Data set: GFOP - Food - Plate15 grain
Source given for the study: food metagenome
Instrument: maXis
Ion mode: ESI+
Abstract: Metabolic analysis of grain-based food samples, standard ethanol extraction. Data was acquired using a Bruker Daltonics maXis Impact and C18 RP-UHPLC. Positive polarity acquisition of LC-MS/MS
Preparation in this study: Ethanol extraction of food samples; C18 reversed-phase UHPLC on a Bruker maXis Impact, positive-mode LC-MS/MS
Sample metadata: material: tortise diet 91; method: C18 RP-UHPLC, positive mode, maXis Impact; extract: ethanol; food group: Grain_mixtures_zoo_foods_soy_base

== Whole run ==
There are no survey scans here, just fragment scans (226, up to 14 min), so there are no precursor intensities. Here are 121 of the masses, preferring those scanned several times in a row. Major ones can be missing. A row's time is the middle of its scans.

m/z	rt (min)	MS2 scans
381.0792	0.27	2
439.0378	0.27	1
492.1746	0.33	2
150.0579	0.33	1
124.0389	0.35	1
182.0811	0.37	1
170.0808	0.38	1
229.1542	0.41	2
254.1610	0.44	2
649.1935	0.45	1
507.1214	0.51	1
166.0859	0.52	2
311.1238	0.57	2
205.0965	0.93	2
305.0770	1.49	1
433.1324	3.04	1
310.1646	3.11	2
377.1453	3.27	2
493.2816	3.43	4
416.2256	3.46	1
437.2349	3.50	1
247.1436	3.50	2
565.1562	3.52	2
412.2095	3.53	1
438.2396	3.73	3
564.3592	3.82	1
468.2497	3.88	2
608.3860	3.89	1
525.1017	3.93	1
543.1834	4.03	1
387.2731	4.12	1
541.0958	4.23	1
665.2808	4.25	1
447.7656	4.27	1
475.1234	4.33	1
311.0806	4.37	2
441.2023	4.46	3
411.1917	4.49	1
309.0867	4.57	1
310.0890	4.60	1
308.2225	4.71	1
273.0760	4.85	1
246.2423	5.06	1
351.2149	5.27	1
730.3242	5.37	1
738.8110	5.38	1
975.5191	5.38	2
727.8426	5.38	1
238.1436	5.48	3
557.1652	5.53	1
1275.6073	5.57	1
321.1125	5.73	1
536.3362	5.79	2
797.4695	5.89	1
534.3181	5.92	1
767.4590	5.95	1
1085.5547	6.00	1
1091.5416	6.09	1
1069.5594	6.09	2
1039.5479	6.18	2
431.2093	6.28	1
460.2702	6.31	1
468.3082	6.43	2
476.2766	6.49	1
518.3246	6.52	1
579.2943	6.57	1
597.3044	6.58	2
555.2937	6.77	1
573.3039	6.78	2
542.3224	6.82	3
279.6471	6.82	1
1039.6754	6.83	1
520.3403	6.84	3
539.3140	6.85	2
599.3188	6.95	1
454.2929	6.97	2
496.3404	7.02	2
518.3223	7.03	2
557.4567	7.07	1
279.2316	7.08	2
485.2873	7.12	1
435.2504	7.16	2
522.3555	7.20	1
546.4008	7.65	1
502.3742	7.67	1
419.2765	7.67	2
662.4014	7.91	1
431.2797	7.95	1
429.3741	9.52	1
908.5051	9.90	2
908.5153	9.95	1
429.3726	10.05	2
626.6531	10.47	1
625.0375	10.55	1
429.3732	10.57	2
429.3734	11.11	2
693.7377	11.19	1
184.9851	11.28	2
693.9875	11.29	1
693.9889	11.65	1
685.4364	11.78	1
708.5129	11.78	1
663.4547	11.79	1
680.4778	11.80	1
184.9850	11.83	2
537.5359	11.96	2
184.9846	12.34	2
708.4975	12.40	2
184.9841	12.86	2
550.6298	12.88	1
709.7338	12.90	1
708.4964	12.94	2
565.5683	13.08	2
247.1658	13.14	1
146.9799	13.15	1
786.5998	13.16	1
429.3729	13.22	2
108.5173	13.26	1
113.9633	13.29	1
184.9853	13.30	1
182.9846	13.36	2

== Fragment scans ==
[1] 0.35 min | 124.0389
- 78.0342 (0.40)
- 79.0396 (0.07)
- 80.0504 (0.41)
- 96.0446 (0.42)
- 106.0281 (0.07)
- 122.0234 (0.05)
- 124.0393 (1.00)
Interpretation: [M+H]+, C6H5NO2, O=C(O)c1cccnc1, nicotinic acid [level 2] Could also be Isonicotinic acid (O=C(O)c1ccncc1). (Pyridines and derivatives).
Peaks:
- 124.0393 C6H6NO2+ precursor
- 106.0281 C6H4NO+
- 96.0446 C5H6NO+
- 80.0504 C5H6N+
- 78.0342 C5H4N+

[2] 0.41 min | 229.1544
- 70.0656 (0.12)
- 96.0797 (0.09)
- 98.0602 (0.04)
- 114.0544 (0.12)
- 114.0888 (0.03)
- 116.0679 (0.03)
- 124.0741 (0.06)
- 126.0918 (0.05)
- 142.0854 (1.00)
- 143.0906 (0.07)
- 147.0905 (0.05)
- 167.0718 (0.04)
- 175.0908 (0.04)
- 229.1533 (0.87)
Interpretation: [M]+ of C11H21N2O3; best candidate, uncertain: Tmap, CC(C(=O)N1CCCC1C(=O)[O-])[N+](C)(C)C. Estimated probability 0.67.
Possible structures (probability):
- Tmap, CC(C(=O)N1CCCC1C(=O)[O-])[N+](C)(C)C as [M]+: 0.67
- C[N+](C)(C)CCC(=O)N1CCCC1C(=O)O as [M]+ (in silico): 0.03
- something else: 0.30
Peaks:
- 229.1533 C11H21N2O3+ precursor
- 147.0905 C9H11N2+
- 142.0854 C7H12NO2+
- 126.0918 C7H12NO+
- 114.0544 C5H8NO2+
- 96.0797 C6H10N+
- 70.0656 C4H8N+

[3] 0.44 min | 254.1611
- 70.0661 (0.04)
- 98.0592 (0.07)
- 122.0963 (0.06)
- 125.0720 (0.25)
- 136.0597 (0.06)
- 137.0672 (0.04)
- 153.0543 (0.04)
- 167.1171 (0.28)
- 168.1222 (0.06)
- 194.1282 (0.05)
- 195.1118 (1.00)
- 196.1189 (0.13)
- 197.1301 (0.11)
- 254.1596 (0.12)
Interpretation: [M+H]+ of C11H19N5O2; a weak lead is Verpacamide A, NC(N)=NCCCC1NC(=O)C2CCCN2C1=O or something close to it. Estimated probability 0.68. Likely class: Carboxylic acids and derivatives.
Peaks:
- 254.1596 C11H20N5O2+ precursor
- 196.1189 C8H14N5O+
- 195.1118 C10H15N2O2+
- 194.1282 C10H16N3O+
- 167.1171 C9H15N2O+
- 122.0963 C8H12N+
- 98.0592 C5H8NO+

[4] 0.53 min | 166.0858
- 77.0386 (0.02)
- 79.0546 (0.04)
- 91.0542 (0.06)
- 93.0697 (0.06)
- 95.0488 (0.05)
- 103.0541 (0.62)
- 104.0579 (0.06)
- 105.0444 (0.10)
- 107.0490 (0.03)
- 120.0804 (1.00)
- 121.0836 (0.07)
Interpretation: [M+H]+ of Phenylalanine (C9H11NO2); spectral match. NC(Cc1ccccc1)C(=O)O. Compound class: Carboxylic acids and derivatives.
Peaks:
- 120.0804 C8H10N+ phenylalanine immonium
- 103.0541 C8H7+
- 95.0488 C6H7O+
- 93.0697 C7H9+ from *Cc1ccccc1
- 91.0542 C7H7+ benzyl/tropylium
- 79.0546 C6H7+ from *c1ccccc1

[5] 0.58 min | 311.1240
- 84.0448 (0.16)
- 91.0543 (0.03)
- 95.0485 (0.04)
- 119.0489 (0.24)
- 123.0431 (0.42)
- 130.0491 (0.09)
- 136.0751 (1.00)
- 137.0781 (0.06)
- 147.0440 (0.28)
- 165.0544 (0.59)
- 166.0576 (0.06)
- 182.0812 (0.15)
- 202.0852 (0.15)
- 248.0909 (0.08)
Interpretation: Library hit: Glutamyltyrosine; C14H18N2O6; [M+H]+; C(CC(=O)NC(Cc1ccc(O)cc1)C(=O)O)C(N)C(=O)O. Compound class: Organic acids and derivatives / Carboxylic acids and derivatives.
Peaks:
- 248.0909 C13H14NO4+
- 202.0852 C12H12NO2+
- 182.0812 C9H12NO3+ from *NC(Cc1ccc(O)cc1)C(=O)O
- 165.0544 C9H9O3+ from *C(Cc1ccc(O)cc1)C(=O)O
- 147.0440 C9H7O2+
- 136.0751 C8H10NO+ tyrosine immonium
- 130.0491 C5H8NO3+ from *C(=O)CCC(N)C(=O)O
- 123.0431 C7H7O2+
- 119.0489 C8H7O+
- 95.0485 C6H7O+ from *c1ccc(O)cc1
- 91.0543 C7H7+ benzyl/tropylium
- 84.0448 C4H6NO+

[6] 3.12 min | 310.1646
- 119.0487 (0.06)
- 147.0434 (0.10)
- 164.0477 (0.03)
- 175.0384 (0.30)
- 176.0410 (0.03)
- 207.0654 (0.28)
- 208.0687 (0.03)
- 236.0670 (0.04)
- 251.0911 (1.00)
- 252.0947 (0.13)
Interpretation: C16H24NO5, seen as [M]+. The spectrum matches Sinapine, COc1cc(C=CC(=O)OCC[N+](C)(C)C)cc(OC)c1O (MSI level 2). Regioisomers cannot be ruled out by MS2. Class: Phenylpropanoids and polyketides > Cinnamic acids and derivatives.
Peaks:
- 251.0911 C13H15O5+ from *CCOC(=O)C=Cc1cc(OC)c(O)c(OC)c1
- 207.0654 C11H11O4+ from *C(=O)C=Cc1cc(OC)c(O)c(OC)c1
- 147.0434 C9H7O2+ coumaroyl acylium
- 119.0487 C8H7O+

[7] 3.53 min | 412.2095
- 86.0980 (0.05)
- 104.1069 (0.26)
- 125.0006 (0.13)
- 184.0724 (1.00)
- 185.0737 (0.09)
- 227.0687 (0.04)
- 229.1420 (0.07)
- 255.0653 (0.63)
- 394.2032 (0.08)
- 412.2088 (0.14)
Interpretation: Tentatively the lipid LPC 9:1;O (C17H34NO8P, [M+H]+). Estimated probability 0.50.
Peaks:
- 412.2088 C17H35NO8P+ precursor
- 229.1420 C12H21O4+
- 184.0724 C5H15NO4P+
- 125.0006 C2H6O4P+
- 104.1069 C5H14NO+

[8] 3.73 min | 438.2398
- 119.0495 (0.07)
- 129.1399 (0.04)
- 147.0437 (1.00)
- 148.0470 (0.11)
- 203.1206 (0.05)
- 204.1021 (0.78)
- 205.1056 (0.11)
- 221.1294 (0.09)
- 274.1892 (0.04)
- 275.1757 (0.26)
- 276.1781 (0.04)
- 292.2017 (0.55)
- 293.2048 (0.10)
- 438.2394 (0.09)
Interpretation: C25H31N3O4, seen as [M+H]+. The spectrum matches Dicoumaroyl Spermidine, c1(C=CC(=O)NCCCNCCCCNC(=O)C=Cc2ccc(O)cc2)ccc(O)cc1 (MSI level 2). Stereochemistry is not determined. Compound class: Benzene and substituted derivatives.
Peaks:
- 438.2394 C25H32N3O4+ precursor
- 292.2017 C16H26N3O2+
- 275.1757 C16H23N2O2+
- 274.1892 C16H24N3O+
- 221.1294 C12H17N2O2+ from *NCCCNC(=O)C=Cc1ccc(O)cc1
- 204.1021 C12H14NO2+ from *CCCNC(=O)C=Cc1ccc(O)cc1
- 147.0437 C9H7O2+ coumaroyl acylium
- 119.0495 C8H7O+ from *C=Cc1ccc(O)cc1

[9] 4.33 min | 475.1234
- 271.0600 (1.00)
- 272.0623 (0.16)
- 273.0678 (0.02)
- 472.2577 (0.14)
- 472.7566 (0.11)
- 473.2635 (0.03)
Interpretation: [M+H]+ of C23H22O11; a weak lead is Apigenin 7-O-(6''-O-acetylglucoside), CC(=O)OCC1OC(Oc2cc(O)c3c(=O)cc(-c4ccc(O)cc4)oc3c2)C(O)C(O)C1O or something close to it. Estimated probability 0.61.
Peaks:
- 271.0600 C15H11O5+

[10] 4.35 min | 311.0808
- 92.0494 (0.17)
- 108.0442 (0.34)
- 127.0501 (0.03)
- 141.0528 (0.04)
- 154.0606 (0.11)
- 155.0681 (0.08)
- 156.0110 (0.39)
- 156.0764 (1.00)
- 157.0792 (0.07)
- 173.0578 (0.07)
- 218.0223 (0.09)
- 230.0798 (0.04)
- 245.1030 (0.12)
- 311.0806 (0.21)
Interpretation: Likely Sulfadimethoxine, COc1cc(NS(=O)(=O)c2ccc(N)cc2)nc(OC)n1 (C12H14N4O4S, [M+H]+). Estimated probability 0.79. Likely class: Benzene and substituted derivatives.
Possible structures for C12H14N4O4S [M+H]+ (probability):
- Sulfadimethoxine, COc1cc(NS(=O)(=O)c2ccc(N)cc2)nc(OC)n1: 0.79
- sulphamoprine, COc1cc(OC)nc(NS(=O)(=O)c2ccc(N)cc2)n1: 0.09
- Sulfadoxine, COc1ncnc(NS(=O)(=O)c2ccc(N)cc2)c1OC: 0.05
- something else: 0.07
Peaks:
- 311.0806 C12H15N4O4S+ precursor
- 245.1030 C12H13N4O2+
- 218.0223 C6H8N3O4S+ from *S(=O)(=O)Nc1cc(OC)nc(OC)n1
- 156.0764 C6H10N3O2+ from *Nc1cc(OC)nc(OC)n1
- 156.0110 C6H6NO2S+ from *S(=O)(=O)c1ccc(N)cc1
- 154.0606 C6H8N3O2+ from *Nc1cc(OC)nc(OC)n1
- 108.0442 C6H6NO+
- 92.0494 C6H6N+ from *c1ccc(N)cc1

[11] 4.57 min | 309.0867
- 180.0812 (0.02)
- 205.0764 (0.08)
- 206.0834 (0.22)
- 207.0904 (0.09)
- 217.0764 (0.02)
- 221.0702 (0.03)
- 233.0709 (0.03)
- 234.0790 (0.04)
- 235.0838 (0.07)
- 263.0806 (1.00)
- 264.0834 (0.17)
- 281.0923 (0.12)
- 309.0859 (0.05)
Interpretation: Likely Flazin, O=C(O)c1cc2c([nH]c3ccccc32)c(-c2ccc(CO)o2)n1 (C17H12N2O4, [M+H]+). Estimated probability 0.81. Likely class: Harmala alkaloids.
Possible structures for C17H12N2O4 [M+H]+ (probability):
- Flazin, O=C(O)c1cc2c([nH]c3ccccc32)c(-c2ccc(CO)o2)n1: 0.81
- something else: 0.19
Peaks:
- 309.0859 C17H13N2O4+ precursor
- 281.0923 C16H13N2O3+
- 263.0806 C16H11N2O2+
- 207.0904 C14H11N2+
- 206.0834 C14H10N2+•
- 205.0764 C14H9N2+

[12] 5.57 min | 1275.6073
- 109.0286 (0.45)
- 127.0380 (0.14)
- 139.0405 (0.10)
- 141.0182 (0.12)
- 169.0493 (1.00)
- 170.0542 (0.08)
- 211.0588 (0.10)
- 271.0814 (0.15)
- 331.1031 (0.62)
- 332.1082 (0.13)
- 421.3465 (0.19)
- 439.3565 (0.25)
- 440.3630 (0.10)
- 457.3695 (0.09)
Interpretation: [M+H]+ of C61H94O28; probably Soyasaponin Af, CC(=O)OCC1OC(OC2C(O)COC(OC3C(O)C(C)(C)CC4C5=CCC6C7(C)CCC(OC8OC(C(=O)O)C(O)C(O)C8OC8OC(CO)C(O)C(O)C8O)C(C)(CO)C7CCC6(C)C5(C)CCC43C)C2O)C(OC(C)=O)C(OC(C)=O)C1OC(C)=O or a near isomer. Estimated probability 0.78. Likely class: Organooxygen compounds.
Peaks:
- 457.3695 C30H49O3+
- 439.3565 C30H47O2+
- 421.3465 C30H45O+
- 331.1031 C14H19O9+
- 271.0814 C12H15O7+
- 211.0588 C10H11O5+
- 169.0493 C8H9O4+
- 141.0182 C6H5O4+
- 127.0380 C6H7O3+
- 109.0286 C6H5O2+

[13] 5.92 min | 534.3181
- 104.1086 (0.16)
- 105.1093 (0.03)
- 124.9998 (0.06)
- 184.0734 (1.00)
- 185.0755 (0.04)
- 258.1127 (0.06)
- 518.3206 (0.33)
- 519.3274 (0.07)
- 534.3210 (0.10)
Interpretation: Tentatively the lipid PC 18:2 (C26H48NO8P, [M+H]+). Estimated probability 0.63.
Peaks:
- 534.3210 C26H49NO8P+ precursor
- 258.1127 C15H16NO3+
- 184.0734 C5H15NO4P+
- 124.9998 C2H6O4P+

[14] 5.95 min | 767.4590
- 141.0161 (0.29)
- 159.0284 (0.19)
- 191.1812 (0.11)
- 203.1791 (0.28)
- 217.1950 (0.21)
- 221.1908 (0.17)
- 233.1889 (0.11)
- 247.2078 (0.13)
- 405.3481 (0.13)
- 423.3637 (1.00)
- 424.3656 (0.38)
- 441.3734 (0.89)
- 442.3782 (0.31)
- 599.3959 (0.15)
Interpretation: [M+H]+ of C41H66O13; probably Soyasaponin IV, CC1(C)CC(O)C2(C)CCC3(C)C(=CCC4C5(C)CCC(OC6OC(C(=O)O)C(O)C(O)C6OC6OCC(O)C(O)C6O)C(C)(CO)C5CCC43C)C2C1 or a near isomer. Estimated probability 0.84.
Possible structures for C41H66O13 [M+H]+ (probability):
- Soyasaponin IV, CC1(C)CC(O)C2(C)CCC3(C)C(=CCC4C5(C)CCC(OC6OC(C(=O)O)C(O)C(O)C6OC6OCC(O)C(O)C6O)C(C)(CO)C5CCC43C)C2C1: 0.31
- CC1(C)CC(O)C2(C)CCC3(C)C(=CCC4C5(C)CCC(OC6OC(C(=O)O)C(O)C(O)C6OC6OC(CO)C(O)C6O)C(C)(CO)C5CCC43C)C2C1: 0.05
- something else: 0.64
Peaks:
- 441.3734 C30H49O2+
- 423.3637 C30H47O+
- 405.3481 C30H45+
- 233.1889 C16H25O+
- 221.1908 C15H25O+
- 217.1950 C16H25+
- 203.1791 C15H23+
- 159.0284 C6H7O5+

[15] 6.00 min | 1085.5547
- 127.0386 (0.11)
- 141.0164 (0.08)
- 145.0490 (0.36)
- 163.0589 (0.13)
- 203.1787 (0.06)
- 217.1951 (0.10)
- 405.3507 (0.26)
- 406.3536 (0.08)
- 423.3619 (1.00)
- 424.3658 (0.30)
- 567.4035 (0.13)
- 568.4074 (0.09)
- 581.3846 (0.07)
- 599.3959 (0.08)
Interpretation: [M+H]+ of C54H84O22; probably CC1=C(O)C(=O)CC(OC2CC(C)(C)CC3C4=CCC5C6(C)CCC(OC7OC(C(=O)O)C(O)C(O)C7OC7OC(CO)C(O)C(O)C7OC7OC(CO)C(O)C(O)C7O)C(C)(CO)C6CCC5(C)C4(C)CCC23C)O1 or a near isomer. Estimated probability 0.70. Likely class: Prenol lipids.
Peaks:
- 423.3619 C30H47O+
- 405.3507 C30H45+
- 217.1951 C16H25+
- 203.1787 C15H23+
- 163.0589 C6H11O5+
- 145.0490 C6H9O4+
- 127.0386 C6H7O3+

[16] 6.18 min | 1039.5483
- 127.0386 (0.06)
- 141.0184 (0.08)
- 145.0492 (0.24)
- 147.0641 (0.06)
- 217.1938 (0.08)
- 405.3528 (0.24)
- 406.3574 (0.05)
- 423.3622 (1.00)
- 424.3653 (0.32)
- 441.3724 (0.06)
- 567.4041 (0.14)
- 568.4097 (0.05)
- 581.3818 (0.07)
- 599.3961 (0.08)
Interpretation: [M+H]+ of C53H82O20; probably 3-Rha(1-2)Ara(1-2)GluA-22-DDMP Soyasaponenol B (NMR), CC1=C(O)C(=O)CC(OC2CC(C)(C)CC3C4=CCC5C6(C)CCC(OC7OC(C(=O)O)C(O)C(O)C7OC7OCC(O)C(O)C7OC7OC(C)C(O)C(O)C7O)C(C)(CO)C6CCC5(C)C4(C)CCC23C)O1 or a near isomer. Estimated probability 0.80. Likely class: Organooxygen compounds.
Peaks:
- 581.3818 C36H53O6+
- 441.3724 C30H49O2+
- 423.3622 C30H47O+
- 405.3528 C30H45+
- 217.1938 C16H25+
- 147.0641 C6H11O4+
- 145.0492 C6H9O4+
- 141.0184 C6H5O4+
- 127.0386 C6H7O3+

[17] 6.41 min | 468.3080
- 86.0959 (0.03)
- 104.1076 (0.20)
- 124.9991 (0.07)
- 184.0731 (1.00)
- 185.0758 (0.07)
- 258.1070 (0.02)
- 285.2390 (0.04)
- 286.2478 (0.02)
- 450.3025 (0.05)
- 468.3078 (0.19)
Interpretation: Fragments are those of a lysophosphatidylcholine. Mass fits LPC 14:0, C22H46NO7P, as [M+H]+. Branching and the place of the chain on the backbone are not determined.
Peaks:
- 468.3078 C22H47NO7P+ precursor
- 184.0731 C5H15NO4P+
- 124.9991 C2H6O4P+
- 104.1076 C5H14NO+

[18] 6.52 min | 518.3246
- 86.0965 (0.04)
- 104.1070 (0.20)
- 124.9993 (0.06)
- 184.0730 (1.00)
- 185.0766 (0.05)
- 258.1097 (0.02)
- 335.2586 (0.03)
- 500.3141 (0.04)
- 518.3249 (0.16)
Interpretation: LPC 18:3, C26H48NO7P, [M+H]+; lysophosphatidylcholine by its class-specific fragments.
Peaks:
- 518.3249 C26H49NO7P+ precursor
- 184.0730 C5H15NO4P+
- 124.9993 C2H6O4P+
- 104.1070 C5H14NO+

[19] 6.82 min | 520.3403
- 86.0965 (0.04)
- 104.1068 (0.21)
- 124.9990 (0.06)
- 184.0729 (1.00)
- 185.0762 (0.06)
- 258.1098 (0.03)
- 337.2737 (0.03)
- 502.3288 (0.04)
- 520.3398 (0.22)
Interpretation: lysophosphatidylcholine; LPC 18:2; C26H50NO7P; [M+H]+. The chain is known only by its carbons and double bonds.
Peaks:
- 520.3398 C26H51NO7P+ precursor
- 502.3288 C26H49NO6P+
- 184.0729 C5H15NO4P+
- 124.9990 C2H6O4P+
- 104.1068 C5H14NO+

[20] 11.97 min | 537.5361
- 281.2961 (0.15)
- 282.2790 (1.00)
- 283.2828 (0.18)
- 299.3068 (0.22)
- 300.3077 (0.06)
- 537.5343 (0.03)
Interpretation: [M+H]+ of C34H68N2O2; a weak lead is N-[2-(hexadecanoylamino)ethyl]hexadecanamide, CCCCCCCCCCCCCCCC(=O)NCCNC(=O)CCCCCCCCCCCCCCC or something close to it. Estimated probability 0.53. Likely class: Fatty Acyls.
Peaks:
- 537.5343 C34H69N2O2+ precursor
- 299.3068 C18H39N2O+
- 282.2790 C18H36NO+
- 281.2961 C18H37N2+

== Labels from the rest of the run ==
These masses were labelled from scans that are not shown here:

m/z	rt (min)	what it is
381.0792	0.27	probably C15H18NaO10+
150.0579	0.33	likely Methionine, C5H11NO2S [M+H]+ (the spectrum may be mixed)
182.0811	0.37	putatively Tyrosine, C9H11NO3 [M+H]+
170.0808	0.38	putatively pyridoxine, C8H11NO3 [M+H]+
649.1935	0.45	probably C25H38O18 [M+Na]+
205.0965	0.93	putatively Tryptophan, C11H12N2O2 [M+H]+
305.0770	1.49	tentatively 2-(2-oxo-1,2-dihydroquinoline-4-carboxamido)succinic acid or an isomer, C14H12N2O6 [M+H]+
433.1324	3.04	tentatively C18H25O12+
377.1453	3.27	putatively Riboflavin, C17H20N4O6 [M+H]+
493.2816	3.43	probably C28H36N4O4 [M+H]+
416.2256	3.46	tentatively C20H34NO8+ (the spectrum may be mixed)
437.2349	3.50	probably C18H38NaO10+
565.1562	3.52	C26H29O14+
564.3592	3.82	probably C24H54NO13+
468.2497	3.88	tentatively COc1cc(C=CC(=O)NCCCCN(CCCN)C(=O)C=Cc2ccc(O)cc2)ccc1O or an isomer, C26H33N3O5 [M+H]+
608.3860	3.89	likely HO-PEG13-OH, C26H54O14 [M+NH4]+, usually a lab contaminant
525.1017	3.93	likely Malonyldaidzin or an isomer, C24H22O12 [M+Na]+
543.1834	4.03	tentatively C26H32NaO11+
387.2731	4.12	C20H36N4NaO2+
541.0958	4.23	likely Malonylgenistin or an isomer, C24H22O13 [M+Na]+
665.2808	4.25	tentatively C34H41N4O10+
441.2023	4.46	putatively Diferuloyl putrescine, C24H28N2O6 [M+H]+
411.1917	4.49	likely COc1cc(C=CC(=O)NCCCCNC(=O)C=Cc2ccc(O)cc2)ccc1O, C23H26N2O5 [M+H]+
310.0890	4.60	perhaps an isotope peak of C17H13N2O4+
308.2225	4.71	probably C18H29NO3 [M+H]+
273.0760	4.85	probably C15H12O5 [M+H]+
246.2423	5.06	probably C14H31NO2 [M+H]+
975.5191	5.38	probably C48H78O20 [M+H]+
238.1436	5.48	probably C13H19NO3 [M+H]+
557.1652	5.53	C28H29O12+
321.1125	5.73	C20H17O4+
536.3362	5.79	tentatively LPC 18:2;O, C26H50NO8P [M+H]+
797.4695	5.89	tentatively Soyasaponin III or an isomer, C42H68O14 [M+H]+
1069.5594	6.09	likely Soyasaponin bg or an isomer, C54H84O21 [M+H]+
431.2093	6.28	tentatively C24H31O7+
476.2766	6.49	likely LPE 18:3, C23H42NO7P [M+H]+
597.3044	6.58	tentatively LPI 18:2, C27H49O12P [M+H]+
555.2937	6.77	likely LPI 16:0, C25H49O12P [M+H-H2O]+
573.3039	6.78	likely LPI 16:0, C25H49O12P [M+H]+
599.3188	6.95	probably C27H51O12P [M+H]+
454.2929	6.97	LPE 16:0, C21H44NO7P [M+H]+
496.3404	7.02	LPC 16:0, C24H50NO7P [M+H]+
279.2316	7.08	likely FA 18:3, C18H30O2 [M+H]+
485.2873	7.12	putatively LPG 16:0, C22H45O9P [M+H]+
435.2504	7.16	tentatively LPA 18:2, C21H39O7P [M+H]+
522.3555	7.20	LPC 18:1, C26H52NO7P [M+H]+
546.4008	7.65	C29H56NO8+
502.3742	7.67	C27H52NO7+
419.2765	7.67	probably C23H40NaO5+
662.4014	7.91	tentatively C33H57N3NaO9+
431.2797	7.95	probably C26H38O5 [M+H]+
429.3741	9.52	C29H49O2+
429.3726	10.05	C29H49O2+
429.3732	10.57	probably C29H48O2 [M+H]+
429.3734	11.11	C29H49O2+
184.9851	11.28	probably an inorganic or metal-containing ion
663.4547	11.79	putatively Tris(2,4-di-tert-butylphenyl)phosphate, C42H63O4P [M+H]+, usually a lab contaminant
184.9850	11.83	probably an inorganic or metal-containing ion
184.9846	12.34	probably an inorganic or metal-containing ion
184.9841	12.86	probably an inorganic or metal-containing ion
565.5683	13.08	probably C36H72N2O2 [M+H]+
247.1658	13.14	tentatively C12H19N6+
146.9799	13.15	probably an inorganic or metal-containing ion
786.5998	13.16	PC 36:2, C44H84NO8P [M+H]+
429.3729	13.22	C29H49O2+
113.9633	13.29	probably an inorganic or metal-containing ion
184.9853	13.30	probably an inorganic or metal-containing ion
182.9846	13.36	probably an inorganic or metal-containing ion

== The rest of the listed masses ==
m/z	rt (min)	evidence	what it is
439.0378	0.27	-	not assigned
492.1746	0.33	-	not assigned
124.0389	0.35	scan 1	putatively nicotinic acid or an isomer, C6H5NO2 [M+H]+
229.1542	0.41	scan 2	tentatively Tmap, C11H21N2O3 [M]+
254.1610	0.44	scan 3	tentatively Verpacamide A or an isomer, C11H19N5O2 [M+H]+
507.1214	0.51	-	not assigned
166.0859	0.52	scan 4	putatively Phenylalanine, C9H11NO2 [M+H]+
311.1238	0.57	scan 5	putatively Glutamyltyrosine, C14H18N2O6 [M+H]+
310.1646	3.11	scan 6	putatively Sinapine, C16H24NO5 [M]+
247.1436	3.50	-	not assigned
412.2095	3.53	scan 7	tentatively LPC 9:1;O, C17H34NO8P [M+H]+
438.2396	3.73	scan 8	putatively Dicoumaroyl Spermidine, C25H31N3O4 [M+H]+
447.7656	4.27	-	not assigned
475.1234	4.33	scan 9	tentatively Apigenin 7-O-(6''-O-acetylglucoside) or an isomer, C23H22O11 [M+H]+
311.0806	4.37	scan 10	likely Sulfadimethoxine, C12H14N4O4S [M+H]+, often an added standard
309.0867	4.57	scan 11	likely Flazin, C17H12N2O4 [M+H]+
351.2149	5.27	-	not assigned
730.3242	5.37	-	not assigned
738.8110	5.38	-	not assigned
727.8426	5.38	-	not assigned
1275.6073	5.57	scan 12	likely Soyasaponin Af or an isomer, C61H94O28 [M+H]+
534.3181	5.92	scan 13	tentatively PC 18:2, C26H48NO8P [M+H]+
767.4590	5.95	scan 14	likely Soyasaponin IV or an isomer, C41H66O13 [M+H]+
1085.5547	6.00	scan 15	likely CC1=C(O)C(=O)CC(OC2CC(C)(C)CC3C4=CCC5C6(C)CCC(OC7OC(C(=O)O)C(O)C(O)C7OC7OC(CO)C(O)C(O)C7OC7OC(CO)C(O)C(O)C7O)C(C)(CO)C6CCC5(C)C4(C)CCC23C)O1 or an isomer, C54H84O22 [M+H]+
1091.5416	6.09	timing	probably [M+Na]+ of the molecule that gives 1069.5594 (likely Soyasaponin bg or an isomer)
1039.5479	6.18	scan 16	likely 3-Rha(1-2)Ara(1-2)GluA-22-DDMP Soyasaponenol B (NMR) or an isomer, C53H82O20 [M+H]+
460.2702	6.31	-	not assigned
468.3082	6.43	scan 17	LPC 14:0, C22H46NO7P [M+H]+
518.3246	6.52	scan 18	LPC 18:3, C26H48NO7P [M+H]+
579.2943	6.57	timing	probably [M+H-H2O]+ of the molecule that gives 597.3044 (tentatively LPI 18:2)
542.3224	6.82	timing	probably [M+Na]+ of the molecule that gives 520.3403 (LPC 18:2)
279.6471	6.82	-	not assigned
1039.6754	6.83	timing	probably [2M+H]+ of the molecule that gives 520.3403 (LPC 18:2)
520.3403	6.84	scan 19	LPC 18:2, C26H50NO7P [M+H]+
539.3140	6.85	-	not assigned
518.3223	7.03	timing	probably [M+Na]+ of the molecule that gives 496.3404 (LPC 16:0)
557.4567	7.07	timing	probably [2M+H]+ of the molecule that gives 279.2316 (likely FA 18:3)
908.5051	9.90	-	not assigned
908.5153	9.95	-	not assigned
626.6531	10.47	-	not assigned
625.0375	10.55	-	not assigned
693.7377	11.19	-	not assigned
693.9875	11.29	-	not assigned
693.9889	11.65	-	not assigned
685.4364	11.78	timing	probably [M+Na]+ of the molecule that gives 663.4547 (putatively Tris(2,4-di-tert-butylphenyl)phosphate), usually a lab contaminant
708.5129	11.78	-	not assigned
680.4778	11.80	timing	probably [M+NH4]+ of the molecule that gives 663.4547 (putatively Tris(2,4-di-tert-butylphenyl)phosphate), usually a lab contaminant
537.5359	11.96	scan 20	tentatively N-[2-(hexadecanoylamino)ethyl]hexadecanamide or an isomer, C34H68N2O2 [M+H]+, usually a lab contaminant
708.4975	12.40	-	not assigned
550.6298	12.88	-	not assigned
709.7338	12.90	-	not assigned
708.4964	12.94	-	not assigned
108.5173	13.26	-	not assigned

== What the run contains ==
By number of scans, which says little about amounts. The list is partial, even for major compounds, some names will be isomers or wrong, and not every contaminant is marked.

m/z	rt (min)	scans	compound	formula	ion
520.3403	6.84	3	LPC 18:2	C26H50NO7P	[M+H]+
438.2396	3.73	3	putatively Dicoumaroyl Spermidine	C25H31N3O4	[M+H]+
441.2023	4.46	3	putatively Diferuloyl putrescine	C24H28N2O6	[M+H]+
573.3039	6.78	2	likely LPI 16:0	C25H49O12P	[M+H]+
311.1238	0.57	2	putatively Glutamyltyrosine	C14H18N2O6	[M+H]+
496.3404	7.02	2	LPC 16:0	C24H50NO7P	[M+H]+
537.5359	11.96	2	tentatively N-[2-(hexadecanoylamino)ethyl]hexadecanamide or an isomer, usually a lab contaminant	C34H68N2O2	[M+H]+
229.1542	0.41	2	tentatively Tmap	C11H21N2O3	[M]+
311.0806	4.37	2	likely Sulfadimethoxine, often an added standard	C12H14N4O4S	[M+H]+
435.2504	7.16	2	tentatively LPA 18:2	C21H39O7P	[M+H]+
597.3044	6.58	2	tentatively LPI 18:2	C27H49O12P	[M+H]+
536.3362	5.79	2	tentatively LPC 18:2;O	C26H50NO8P	[M+H]+
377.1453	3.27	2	putatively Riboflavin	C17H20N4O6	[M+H]+
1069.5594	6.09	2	likely Soyasaponin bg or an isomer	C54H84O21	[M+H]+
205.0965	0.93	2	putatively Tryptophan	C11H12N2O2	[M+H]+
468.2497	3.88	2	tentatively COc1cc(C=CC(=O)NCCCCN(CCCN)C(=O)C=Cc2ccc(O)cc2)ccc1O or an isomer	C26H33N3O5	[M+H]+
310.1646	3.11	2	putatively Sinapine	C16H24NO5	[M]+
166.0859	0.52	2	putatively Phenylalanine	C9H11NO2	[M+H]+
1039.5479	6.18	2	likely 3-Rha(1-2)Ara(1-2)GluA-22-DDMP Soyasaponenol B (NMR) or an isomer	C53H82O20	[M+H]+
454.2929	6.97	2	LPE 16:0	C21H44NO7P	[M+H]+
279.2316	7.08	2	likely FA 18:3	C18H30O2	[M+H]+
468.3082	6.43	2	LPC 14:0	C22H46NO7P	[M+H]+
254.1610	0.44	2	tentatively Verpacamide A or an isomer	C11H19N5O2	[M+H]+
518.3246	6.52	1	LPC 18:3	C26H48NO7P	[M+H]+
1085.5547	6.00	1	likely CC1=C(O)C(=O)CC(OC2CC(C)(C)CC3C4=CCC5C6(C)CCC(OC7OC(C(=O)O)C(O)C(O)C7OC7OC(CO)C(O)C(O)C7OC7OC(CO)C(O)C(O)C7O)C(C)(CO)C6CCC5(C)C4(C)CCC23C)O1 or an isomer	C54H84O22	[M+H]+
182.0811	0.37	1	putatively Tyrosine	C9H11NO3	[M+H]+
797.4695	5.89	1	tentatively Soyasaponin III or an isomer	C42H68O14	[M+H]+
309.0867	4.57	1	likely Flazin	C17H12N2O4	[M+H]+
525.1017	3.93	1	likely Malonyldaidzin or an isomer	C24H22O12	[M+Na]+
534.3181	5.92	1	tentatively PC 18:2	C26H48NO8P	[M+H]+
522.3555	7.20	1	LPC 18:1	C26H52NO7P	[M+H]+
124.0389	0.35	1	putatively nicotinic acid or an isomer	C6H5NO2	[M+H]+
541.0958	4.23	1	likely Malonylgenistin or an isomer	C24H22O13	[M+Na]+
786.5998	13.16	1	PC 36:2	C44H84NO8P	[M+H]+
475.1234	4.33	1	tentatively Apigenin 7-O-(6''-O-acetylglucoside) or an isomer	C23H22O11	[M+H]+
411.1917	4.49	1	likely COc1cc(C=CC(=O)NCCCCNC(=O)C=Cc2ccc(O)cc2)ccc1O	C23H26N2O5	[M+H]+
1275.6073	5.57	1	likely Soyasaponin Af or an isomer	C61H94O28	[M+H]+
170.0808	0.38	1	putatively pyridoxine	C8H11NO3	[M+H]+
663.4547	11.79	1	putatively Tris(2,4-di-tert-butylphenyl)phosphate, usually a lab contaminant	C42H63O4P	[M+H]+
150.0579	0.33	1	likely Methionine (the spectrum may be mixed)	C5H11NO2S	[M+H]+
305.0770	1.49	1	tentatively 2-(2-oxo-1,2-dihydroquinoline-4-carboxamido)succinic acid or an isomer	C14H12N2O6	[M+H]+
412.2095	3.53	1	tentatively LPC 9:1;O	C17H34NO8P	[M+H]+
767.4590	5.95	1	likely Soyasaponin IV or an isomer	C41H66O13	[M+H]+
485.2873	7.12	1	putatively LPG 16:0	C22H45O9P	[M+H]+
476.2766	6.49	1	likely LPE 18:3	C23H42NO7P	[M+H]+
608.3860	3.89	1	likely HO-PEG13-OH, usually a lab contaminant	C26H54O14	[M+NH4]+